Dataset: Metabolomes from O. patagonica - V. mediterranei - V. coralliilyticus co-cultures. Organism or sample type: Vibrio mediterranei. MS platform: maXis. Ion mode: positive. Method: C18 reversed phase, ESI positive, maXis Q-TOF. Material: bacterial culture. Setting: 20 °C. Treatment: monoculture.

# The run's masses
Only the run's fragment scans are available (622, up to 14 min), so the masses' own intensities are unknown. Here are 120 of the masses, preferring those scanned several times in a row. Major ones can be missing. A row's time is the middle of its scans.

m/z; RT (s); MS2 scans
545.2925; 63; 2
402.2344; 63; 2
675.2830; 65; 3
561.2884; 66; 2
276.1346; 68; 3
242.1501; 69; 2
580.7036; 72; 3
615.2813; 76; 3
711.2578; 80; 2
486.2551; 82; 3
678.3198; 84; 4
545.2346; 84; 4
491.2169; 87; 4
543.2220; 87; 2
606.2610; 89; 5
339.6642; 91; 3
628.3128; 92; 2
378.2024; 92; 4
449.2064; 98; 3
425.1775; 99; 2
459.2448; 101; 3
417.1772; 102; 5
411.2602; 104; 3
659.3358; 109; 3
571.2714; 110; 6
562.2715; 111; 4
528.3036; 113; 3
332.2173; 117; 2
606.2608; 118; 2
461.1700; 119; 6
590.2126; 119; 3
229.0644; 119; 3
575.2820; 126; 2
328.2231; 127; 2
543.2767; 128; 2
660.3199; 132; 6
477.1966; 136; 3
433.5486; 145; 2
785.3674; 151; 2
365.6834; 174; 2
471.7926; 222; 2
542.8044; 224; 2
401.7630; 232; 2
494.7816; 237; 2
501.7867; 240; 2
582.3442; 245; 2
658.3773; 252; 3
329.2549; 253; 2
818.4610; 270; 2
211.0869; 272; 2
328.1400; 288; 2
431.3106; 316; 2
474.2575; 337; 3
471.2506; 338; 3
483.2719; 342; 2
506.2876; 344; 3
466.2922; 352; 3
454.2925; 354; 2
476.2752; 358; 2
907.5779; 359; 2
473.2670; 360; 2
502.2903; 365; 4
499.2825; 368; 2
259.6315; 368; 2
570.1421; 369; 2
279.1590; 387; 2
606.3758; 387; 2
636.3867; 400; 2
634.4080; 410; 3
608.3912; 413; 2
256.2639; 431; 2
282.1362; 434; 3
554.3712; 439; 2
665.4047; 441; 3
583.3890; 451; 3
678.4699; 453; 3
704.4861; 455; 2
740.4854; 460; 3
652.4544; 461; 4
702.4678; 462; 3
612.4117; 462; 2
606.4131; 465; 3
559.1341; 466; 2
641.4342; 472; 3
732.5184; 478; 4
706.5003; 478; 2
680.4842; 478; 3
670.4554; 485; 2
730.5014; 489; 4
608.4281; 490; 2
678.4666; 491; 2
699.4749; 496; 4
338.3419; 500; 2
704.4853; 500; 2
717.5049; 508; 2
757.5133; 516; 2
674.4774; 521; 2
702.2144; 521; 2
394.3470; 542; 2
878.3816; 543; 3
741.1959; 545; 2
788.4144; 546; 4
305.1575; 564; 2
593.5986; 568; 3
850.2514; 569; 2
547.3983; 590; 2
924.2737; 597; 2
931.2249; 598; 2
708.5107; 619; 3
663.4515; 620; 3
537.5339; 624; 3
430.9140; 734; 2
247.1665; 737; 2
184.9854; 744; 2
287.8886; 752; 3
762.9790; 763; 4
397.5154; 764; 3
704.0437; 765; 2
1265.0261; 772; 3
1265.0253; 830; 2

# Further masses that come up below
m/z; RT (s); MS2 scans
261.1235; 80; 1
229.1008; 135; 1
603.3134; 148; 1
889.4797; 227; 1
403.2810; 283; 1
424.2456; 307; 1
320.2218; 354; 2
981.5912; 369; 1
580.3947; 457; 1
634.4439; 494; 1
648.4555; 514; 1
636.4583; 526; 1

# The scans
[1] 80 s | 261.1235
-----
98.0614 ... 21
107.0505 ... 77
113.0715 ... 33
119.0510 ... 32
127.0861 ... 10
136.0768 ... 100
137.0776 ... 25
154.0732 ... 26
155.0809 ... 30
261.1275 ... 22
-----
[M+H]+ of C14H16N2O3. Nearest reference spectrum cyclo(tyrosyl-prolyl), O=C1C(Cc2ccc(O)cc2)N=C(O)C2CCCN12; the fit is partial, so an isomer is as likely. Compound class: Carboxylic acids and derivatives.
Peaks: 98.0614 = C5H8NO+; 107.0505 = C7H7O+; 113.0715 = C5H9N2O+; 127.0861 = C6H11N2O+; 136.0768 = C8H10NO+; 155.0809 = C7H11N2O2+

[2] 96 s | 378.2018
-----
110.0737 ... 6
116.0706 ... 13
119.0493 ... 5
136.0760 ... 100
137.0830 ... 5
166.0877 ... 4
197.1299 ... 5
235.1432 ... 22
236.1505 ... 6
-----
[M+H]+ of C19H27N3O5; probably Tyr-Val-Pro, CC(C)C(NC(=O)C(N)Cc1ccc(O)cc1)C(=O)N1CCCC1C(=O)O or a near isomer. Likely class: Carboxylic acids and derivatives.
Peaks: 116.0706 = C5H10NO2+; 119.0493 = C8H7O+; 136.0760 = C8H10NO+; 166.0877 = C9H12NO2+; 197.1299 = C10H17N2O2+; 235.1432 = C13H19N2O2+; 236.1505 = C10H22NO5+

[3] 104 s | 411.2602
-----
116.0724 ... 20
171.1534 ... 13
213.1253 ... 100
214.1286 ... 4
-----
Tentatively CC(C)C(N)C(=O)NC(C(=O)N1CCCC1C(=O)N1CCCC1C(=O)O)C(C)C or a related isomer (C20H34N4O5, [M+H]+). Likely class: Polypeptides.
Peaks: 213.1253 = C10H17N2O3+

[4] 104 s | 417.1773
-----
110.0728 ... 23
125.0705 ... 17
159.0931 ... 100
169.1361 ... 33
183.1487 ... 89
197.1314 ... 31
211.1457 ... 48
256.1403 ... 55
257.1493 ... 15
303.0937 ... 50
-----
Tentatively O=C(O)CC(NC(=O)C(Cc1c[nH]c2ccccc12)NC(=O)C1CCCN1)C(=O)O or a related isomer (C20H24N4O6, [M+H]+).
Possible structures for C20H24N4O6 [M+H]+ (probability): O=C(O)CC(NC(=O)C(Cc1c[nH]c2ccccc12)NC(=O)C1CCCN1)C(=O)O: 0.43; other: 0.57
Peaks: 125.0705 = C6H9N2O+; 159.0931 = C10H11N2+; 183.1487 = C10H19N2O+; 197.1314 = C15H17+; 211.1457 = C11H19N2O2+; 257.1493 = C12H21N2O4+

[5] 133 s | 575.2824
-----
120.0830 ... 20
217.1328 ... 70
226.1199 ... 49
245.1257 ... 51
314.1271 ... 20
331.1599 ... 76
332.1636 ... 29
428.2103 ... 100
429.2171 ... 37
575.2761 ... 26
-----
[M+H]+ of C27H38N6O8; probably NC(=O)CCC(NC(=O)C1CCCN1C(=O)C1CCCN1C(=O)C(N)Cc1ccccc1)C(=O)NC(CO)C(=O)O or a near isomer. Likely class: Polypeptides.
Peaks: 217.1328 = C13H17N2O+; 226.1199 = C10H16N3O3+; 245.1257 = C9H17N4O4+; 575.2761 = precursor

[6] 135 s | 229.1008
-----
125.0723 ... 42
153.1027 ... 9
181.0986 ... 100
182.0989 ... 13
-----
Tentatively cyclo(methionylpropyl), CSCCC1NC(=O)C2CCCN2C1=O or a related isomer (C10H16N2O2S, [M+H]+).
Peaks: 125.0723 = C6H9N2O+; 153.1027 = C8H13N2O+; 181.0986 = C9H13N2O2+

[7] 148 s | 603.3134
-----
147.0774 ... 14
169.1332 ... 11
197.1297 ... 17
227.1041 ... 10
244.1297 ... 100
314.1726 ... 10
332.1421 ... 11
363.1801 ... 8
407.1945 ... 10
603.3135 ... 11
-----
[M+H]+ of C29H42N6O8; probably CC(C)C(N)C(=O)N1CCCC1C(=O)NC(Cc1ccc(O)cc1)C(=O)N1CCCC1C(=O)NC(CCC(N)=O)C(=O)O or a near isomer. Likely class: Polypeptides.
Peaks: 147.0774 = C5H11N2O3+; 169.1332 = C9H17N2O+; 197.1297 = C10H17N2O2+; 244.1297 = C10H18N3O4+; 314.1726 = C14H24N3O5+; 603.3135 = precursor

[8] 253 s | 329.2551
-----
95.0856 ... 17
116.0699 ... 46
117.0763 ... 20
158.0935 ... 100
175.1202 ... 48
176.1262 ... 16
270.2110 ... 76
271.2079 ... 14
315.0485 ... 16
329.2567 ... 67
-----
Tentatively C10:0 N-Acyl Arginine, CCCCCCCCCC(=O)NC(CCCNC(=N)N)C(=O)O or a related isomer (C16H32N4O3, [M+H]+). The candidate was generated in silico. Likely class: Carboxylic acids and derivatives.
Peaks: 95.0856 = C7H11+; 116.0699 = C5H10NO2+; 158.0935 = C6H12N3O2+; 175.1202 = C6H15N4O2+; 329.2567 = precursor

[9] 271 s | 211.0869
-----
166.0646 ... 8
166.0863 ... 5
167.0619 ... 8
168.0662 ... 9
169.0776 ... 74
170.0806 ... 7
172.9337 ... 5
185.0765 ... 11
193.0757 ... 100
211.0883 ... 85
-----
[M+H]+ of C13H10N2O: 1-acetyl beta carboline, CC(=O)c1nccc2c1[nH]c1ccccc12. Likely class: Harmala alkaloids.
Possible structures for C13H10N2O [M+H]+ (probability): 1-acetyl beta carboline, CC(=O)c1nccc2c1[nH]c1ccccc12: 0.92; other: 0.08
Peaks: 166.0646 = C12H8N+; 167.0619 = C11H7N2+; 169.0776 = C11H9N2+; 193.0757 = C13H9N2+; 211.0883 = precursor

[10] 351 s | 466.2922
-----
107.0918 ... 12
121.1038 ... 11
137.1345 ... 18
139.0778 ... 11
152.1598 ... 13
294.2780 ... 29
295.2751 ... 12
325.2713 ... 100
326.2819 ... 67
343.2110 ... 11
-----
Fragments are those of a lysophosphatidylethanolamine. Mass fits LPE 17:1, C22H44NO7P, as [M+H]+.
Peaks: 294.2780 = C19H36NO+; 325.2713 = C20H37O3+

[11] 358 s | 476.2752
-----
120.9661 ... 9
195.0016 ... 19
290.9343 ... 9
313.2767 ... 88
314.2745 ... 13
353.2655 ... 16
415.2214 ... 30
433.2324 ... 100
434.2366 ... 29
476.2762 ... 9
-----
Level 3: C21H44NO7P | [M+Na]+ | LPE 16:0 or isomer. Compound class: lysophosphatidylethanolamine.
Peaks: 195.0016 = C3H9NaO6P+; 313.2767 = C19H37O3+; 353.2655 = C19H38NaO4+; 415.2214 = C19H37NaO6P+; 433.2324 = C19H39NaO7P+; 476.2762 = precursor

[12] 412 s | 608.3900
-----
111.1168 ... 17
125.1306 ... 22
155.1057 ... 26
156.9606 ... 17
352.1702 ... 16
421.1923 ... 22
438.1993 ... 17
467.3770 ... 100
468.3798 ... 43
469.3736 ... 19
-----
A weak lead: PE 25:1;O, C30H58NO9P, [M+H]+.
Peaks: 111.1168 = C8H15+; 155.1057 = C9H15O2+; 467.3770 = C28H51O5+

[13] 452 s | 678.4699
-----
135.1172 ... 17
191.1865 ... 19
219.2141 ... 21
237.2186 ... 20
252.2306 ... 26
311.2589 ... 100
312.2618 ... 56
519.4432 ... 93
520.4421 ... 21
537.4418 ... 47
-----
Likely the lipid PS O-29:1 (C35H68NO9P, [M+H]+).
Peaks: 135.1172 = C10H15+; 252.2306 = C16H30NO+; 311.2589 = C19H35O3+; 519.4432 = C33H59O4+; 537.4418 = C33H62O3P+

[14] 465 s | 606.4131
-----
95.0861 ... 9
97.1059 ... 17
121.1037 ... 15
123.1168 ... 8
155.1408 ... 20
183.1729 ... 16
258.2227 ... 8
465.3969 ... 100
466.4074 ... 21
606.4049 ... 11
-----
phosphatidylethanolamine; PE 26:1; C31H60NO8P; [M+H]+.
Peaks: 95.0861 = C7H11+; 123.1168 = C9H15+; 258.2227 = C18H28N+; 465.3969 = C29H53O4+

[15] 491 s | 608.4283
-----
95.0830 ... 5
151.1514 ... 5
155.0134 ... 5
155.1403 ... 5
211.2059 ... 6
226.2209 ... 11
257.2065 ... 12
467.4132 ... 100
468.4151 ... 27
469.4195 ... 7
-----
Fragments are those of a phosphatidylethanolamine. Mass fits PE 26:0, C31H62NO8P, as [M+H]+.
Peaks: 211.2059 = C14H27O+; 467.4132 = C29H55O4+

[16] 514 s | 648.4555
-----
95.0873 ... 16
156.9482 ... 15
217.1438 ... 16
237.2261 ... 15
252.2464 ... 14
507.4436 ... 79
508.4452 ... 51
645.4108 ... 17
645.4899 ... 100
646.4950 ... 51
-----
Lipid: PE 29:1 (C34H66NO8P, [M+H]+).
Peaks: 217.1438 = C11H21O4+; 507.4436 = C32H59O4+; 508.4452 = C28H63NO4P+

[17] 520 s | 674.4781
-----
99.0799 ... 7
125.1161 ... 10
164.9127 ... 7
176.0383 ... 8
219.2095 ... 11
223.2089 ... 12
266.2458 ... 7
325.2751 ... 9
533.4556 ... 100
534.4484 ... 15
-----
phosphatidylethanolamine; PE 31:2; C36H68NO8P; [M+H]+. Sum composition; the individual chains are not resolved.
Peaks: 99.0799 = C6H11O+; 219.2095 = C16H27+; 325.2751 = C20H37O3+; 533.4556 = C34H61O4+

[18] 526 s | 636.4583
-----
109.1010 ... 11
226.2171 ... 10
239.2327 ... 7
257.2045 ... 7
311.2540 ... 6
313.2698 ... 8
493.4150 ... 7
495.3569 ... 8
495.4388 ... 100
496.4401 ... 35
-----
phosphatidylethanolamine; PE 28:0; C33H66NO8P; [M+H]+. Sum composition; the individual chains are not resolved.
Peaks: 109.1010 = C8H13+; 226.2171 = C14H28NO+; 495.4388 = C31H59O4+

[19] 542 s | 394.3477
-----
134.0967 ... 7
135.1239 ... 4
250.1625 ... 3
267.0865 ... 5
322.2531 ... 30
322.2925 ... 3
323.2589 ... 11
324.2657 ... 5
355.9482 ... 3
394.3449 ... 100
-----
Tentatively DODPA, CC(C)(C)CC(C)(C)c1ccc(Nc2ccc(C(C)(C)CC(C)(C)C)cc2)cc1 (C28H43N, [M+H]+). Likely class: Benzene and substituted derivatives. This scan alone may not settle the call.
Possible structures for C28H43N [M+H]+ (probability): DODPA, CC(C)(C)CC(C)(C)c1ccc(Nc2ccc(C(C)(C)CC(C)(C)C)cc2)cc1: 0.66; CCCCCC(C)(C)c1ccc(Nc2ccc(C(C)(C)CCCCC)cc2)cc1: 0.11; CCC(C)(C)C(C)(C)c1ccc(Nc2ccc(C(C)(C)C(C)(C)CC)cc2)cc1: 0.04; other: 0.19
Peaks: 134.0967 = C9H12N+; 322.2531 = C23H32N+; 394.3449 = precursor

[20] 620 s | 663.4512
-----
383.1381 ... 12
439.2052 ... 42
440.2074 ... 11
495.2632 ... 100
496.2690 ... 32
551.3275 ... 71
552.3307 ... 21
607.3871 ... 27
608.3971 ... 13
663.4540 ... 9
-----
[M+H]+ of C42H63O4P. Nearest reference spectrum Tris(2,4-di-tert-butylphenyl)phosphate, c1(OP(=O)(Oc2ccc(C(C)(C)C)cc2C(C)(C)C)Oc2ccc(C(C)(C)C)cc2C(C)(C)C)ccc(C(C)(C)C)cc1C(C)(C)C; the fit is partial, so an isomer is as likely. Compound class: Organic acids and derivatives > Organic phosphoric acids and derivatives.
Peaks: 383.1381 = C22H24O4P+; 439.2052 = C26H32O4P+; 495.2632 = C30H40O4P+; 551.3275 = C34H48O4P+; 607.3871 = C38H56O4P+; 663.4540 = precursor

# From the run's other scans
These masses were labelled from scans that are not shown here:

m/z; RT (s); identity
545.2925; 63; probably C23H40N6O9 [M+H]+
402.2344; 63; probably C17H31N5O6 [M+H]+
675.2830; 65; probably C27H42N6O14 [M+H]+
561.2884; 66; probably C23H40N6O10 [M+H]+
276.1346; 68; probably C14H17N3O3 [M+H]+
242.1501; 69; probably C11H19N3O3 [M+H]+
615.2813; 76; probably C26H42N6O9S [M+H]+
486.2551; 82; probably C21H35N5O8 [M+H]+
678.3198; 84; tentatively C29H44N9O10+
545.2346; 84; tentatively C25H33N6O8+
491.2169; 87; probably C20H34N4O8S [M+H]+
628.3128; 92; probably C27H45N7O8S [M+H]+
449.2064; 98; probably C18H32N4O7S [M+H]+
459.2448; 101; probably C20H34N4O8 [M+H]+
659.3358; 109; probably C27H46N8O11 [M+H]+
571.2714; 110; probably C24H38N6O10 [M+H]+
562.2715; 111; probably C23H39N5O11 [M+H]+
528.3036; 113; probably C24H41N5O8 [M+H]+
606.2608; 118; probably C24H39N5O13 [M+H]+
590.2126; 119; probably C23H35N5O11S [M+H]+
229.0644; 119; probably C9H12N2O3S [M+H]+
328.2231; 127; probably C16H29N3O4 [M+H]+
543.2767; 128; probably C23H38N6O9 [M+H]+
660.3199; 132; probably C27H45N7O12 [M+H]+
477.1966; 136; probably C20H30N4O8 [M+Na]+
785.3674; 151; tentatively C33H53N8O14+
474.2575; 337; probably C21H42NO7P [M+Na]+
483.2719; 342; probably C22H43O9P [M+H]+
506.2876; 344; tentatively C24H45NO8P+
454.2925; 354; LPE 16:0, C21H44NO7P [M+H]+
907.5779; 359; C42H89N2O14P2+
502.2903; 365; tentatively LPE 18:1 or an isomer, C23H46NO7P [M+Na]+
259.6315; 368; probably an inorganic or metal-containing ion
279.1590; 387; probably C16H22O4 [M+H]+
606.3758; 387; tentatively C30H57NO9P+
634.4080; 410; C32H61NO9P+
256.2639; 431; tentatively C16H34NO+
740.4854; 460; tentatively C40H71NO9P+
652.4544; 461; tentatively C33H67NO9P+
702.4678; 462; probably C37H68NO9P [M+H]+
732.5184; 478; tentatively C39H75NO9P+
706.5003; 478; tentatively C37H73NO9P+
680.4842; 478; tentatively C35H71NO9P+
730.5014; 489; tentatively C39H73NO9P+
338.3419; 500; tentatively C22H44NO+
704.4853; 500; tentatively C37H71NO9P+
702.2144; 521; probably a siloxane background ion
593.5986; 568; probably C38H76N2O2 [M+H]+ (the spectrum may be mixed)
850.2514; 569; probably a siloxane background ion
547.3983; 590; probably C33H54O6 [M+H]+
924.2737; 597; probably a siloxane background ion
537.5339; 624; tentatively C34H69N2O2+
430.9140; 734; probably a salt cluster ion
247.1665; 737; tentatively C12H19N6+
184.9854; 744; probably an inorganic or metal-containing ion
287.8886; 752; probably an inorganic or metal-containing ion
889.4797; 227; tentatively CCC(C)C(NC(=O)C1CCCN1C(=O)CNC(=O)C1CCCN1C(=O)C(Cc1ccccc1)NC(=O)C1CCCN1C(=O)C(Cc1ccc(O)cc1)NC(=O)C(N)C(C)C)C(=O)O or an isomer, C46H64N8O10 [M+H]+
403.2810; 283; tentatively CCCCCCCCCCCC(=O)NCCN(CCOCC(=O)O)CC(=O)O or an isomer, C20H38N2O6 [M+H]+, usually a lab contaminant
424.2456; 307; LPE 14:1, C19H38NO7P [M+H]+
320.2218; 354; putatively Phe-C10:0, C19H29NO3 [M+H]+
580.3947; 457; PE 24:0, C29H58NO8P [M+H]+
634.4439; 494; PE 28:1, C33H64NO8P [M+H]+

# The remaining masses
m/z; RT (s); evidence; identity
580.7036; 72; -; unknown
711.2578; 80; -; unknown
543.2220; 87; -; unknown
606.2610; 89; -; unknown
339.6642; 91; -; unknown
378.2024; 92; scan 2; likely Tyr-Val-Pro or an isomer, C19H27N3O5 [M+H]+
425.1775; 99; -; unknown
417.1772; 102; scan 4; tentatively O=C(O)CC(NC(=O)C(Cc1c[nH]c2ccccc12)NC(=O)C1CCCN1)C(=O)O or an isomer, C20H24N4O6 [M+H]+
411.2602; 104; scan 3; tentatively CC(C)C(N)C(=O)NC(C(=O)N1CCCC1C(=O)N1CCCC1C(=O)O)C(C)C or an isomer, C20H34N4O5 [M+H]+
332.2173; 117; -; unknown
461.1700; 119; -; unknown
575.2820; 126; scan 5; likely NC(=O)CCC(NC(=O)C1CCCN1C(=O)C1CCCN1C(=O)C(N)Cc1ccccc1)C(=O)NC(CO)C(=O)O or an isomer, C27H38N6O8 [M+H]+
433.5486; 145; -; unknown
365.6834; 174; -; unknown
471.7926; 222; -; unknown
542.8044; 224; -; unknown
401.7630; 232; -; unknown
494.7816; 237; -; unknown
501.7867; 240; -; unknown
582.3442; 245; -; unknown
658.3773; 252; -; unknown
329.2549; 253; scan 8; tentatively C10:0 N-Acyl Arginine or an isomer, C16H32N4O3 [M+H]+
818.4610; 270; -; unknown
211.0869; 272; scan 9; 1-acetyl beta carboline, C13H10N2O [M+H]+
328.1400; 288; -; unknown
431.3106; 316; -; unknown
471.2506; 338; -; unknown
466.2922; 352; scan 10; LPE 17:1, C22H44NO7P [M+H]+
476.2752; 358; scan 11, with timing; probably [M+Na]+ of the molecule that gives 454.2925 (LPE 16:0)
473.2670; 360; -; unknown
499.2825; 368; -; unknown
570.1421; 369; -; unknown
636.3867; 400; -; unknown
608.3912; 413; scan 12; tentatively PE 25:1;O, C30H58NO9P [M+H]+
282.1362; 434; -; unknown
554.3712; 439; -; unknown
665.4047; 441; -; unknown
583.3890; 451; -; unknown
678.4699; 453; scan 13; likely PS O-29:1, C35H68NO9P [M+H]+
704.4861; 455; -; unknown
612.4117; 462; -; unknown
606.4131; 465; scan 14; PE 26:1, C31H60NO8P [M+H]+
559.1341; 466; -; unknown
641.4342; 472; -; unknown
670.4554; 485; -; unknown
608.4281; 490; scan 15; PE 26:0, C31H62NO8P [M+H]+
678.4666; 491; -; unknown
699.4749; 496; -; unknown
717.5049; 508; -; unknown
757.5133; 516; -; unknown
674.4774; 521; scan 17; PE 31:2, C36H68NO8P [M+H]+
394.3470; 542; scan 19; tentatively DODPA, C28H43N [M+H]+, usually a lab contaminant
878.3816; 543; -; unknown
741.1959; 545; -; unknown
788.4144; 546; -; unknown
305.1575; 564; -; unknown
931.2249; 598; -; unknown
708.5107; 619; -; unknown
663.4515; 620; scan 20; tentatively Tris(2,4-di-tert-butylphenyl)phosphate or an isomer, C42H63O4P [M+H]+, usually a lab contaminant
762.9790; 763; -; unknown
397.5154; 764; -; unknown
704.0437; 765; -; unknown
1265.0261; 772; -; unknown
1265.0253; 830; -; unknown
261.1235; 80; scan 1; tentatively cyclo(tyrosyl-prolyl) or an isomer, C14H16N2O3 [M+H]+
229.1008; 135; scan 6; tentatively cyclo(methionylpropyl) or an isomer, C10H16N2O2S [M+H]+
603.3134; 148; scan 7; likely CC(C)C(N)C(=O)N1CCCC1C(=O)NC(Cc1ccc(O)cc1)C(=O)N1CCCC1C(=O)NC(CCC(N)=O)C(=O)O or an isomer, C29H42N6O8 [M+H]+
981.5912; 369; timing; probably [2M+Na]+ of the molecule that gives 502.2903 (tentatively LPE 18:1 or an isomer)
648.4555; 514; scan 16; PE 29:1, C34H66NO8P [M+H]+
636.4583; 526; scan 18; PE 28:0, C33H66NO8P [M+H]+

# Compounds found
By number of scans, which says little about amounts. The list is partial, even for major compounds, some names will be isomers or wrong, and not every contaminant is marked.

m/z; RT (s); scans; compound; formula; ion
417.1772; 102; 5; tentatively O=C(O)CC(NC(=O)C(Cc1c[nH]c2ccccc12)NC(=O)C1CCCN1)C(=O)O or an isomer; C20H24N4O6; [M+H]+
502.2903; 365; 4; tentatively LPE 18:1 or an isomer; C23H46NO7P; [M+Na]+
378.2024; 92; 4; likely Tyr-Val-Pro or an isomer; C19H27N3O5; [M+H]+
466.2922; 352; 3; LPE 17:1; C22H44NO7P; [M+H]+
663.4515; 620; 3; tentatively Tris(2,4-di-tert-butylphenyl)phosphate or an isomer, usually a lab contaminant; C42H63O4P; [M+H]+
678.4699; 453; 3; likely PS O-29:1; C35H68NO9P; [M+H]+
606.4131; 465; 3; PE 26:1; C31H60NO8P; [M+H]+
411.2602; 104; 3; tentatively CC(C)C(N)C(=O)NC(C(=O)N1CCCC1C(=O)N1CCCC1C(=O)O)C(C)C or an isomer; C20H34N4O5; [M+H]+
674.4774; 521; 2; PE 31:2; C36H68NO8P; [M+H]+
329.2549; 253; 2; tentatively C10:0 N-Acyl Arginine or an isomer; C16H32N4O3; [M+H]+
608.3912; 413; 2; tentatively PE 25:1;O; C30H58NO9P; [M+H]+
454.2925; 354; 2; LPE 16:0; C21H44NO7P; [M+H]+
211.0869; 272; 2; 1-acetyl beta carboline; C13H10N2O; [M+H]+
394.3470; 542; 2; tentatively DODPA, usually a lab contaminant; C28H43N; [M+H]+
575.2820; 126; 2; likely NC(=O)CCC(NC(=O)C1CCCN1C(=O)C1CCCN1C(=O)C(N)Cc1ccccc1)C(=O)NC(CO)C(=O)O or an isomer; C27H38N6O8; [M+H]+
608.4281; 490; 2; PE 26:0; C31H62NO8P; [M+H]+
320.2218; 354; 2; putatively Phe-C10:0; C19H29NO3; [M+H]+
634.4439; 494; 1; PE 28:1; C33H64NO8P; [M+H]+
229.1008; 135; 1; tentatively cyclo(methionylpropyl) or an isomer; C10H16N2O2S; [M+H]+
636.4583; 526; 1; PE 28:0; C33H66NO8P; [M+H]+
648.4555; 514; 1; PE 29:1; C34H66NO8P; [M+H]+
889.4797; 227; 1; tentatively CCC(C)C(NC(=O)C1CCCN1C(=O)CNC(=O)C1CCCN1C(=O)C(Cc1ccccc1)NC(=O)C1CCCN1C(=O)C(Cc1ccc(O)cc1)NC(=O)C(N)C(C)C)C(=O)O or an isomer; C46H64N8O10; [M+H]+
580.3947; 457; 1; PE 24:0; C29H58NO8P; [M+H]+
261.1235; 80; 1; tentatively cyclo(tyrosyl-prolyl) or an isomer; C14H16N2O3; [M+H]+
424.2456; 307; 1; LPE 14:1; C19H38NO7P; [M+H]+
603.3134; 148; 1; likely CC(C)C(N)C(=O)N1CCCC1C(=O)NC(Cc1ccc(O)cc1)C(=O)N1CCCC1C(=O)NC(CCC(N)=O)C(=O)O or an isomer; C29H42N6O8; [M+H]+
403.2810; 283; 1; tentatively CCCCCCCCCCCC(=O)NCCN(CCOCC(=O)O)CC(=O)O or an isomer, usually a lab contaminant; C20H38N2O6; [M+H]+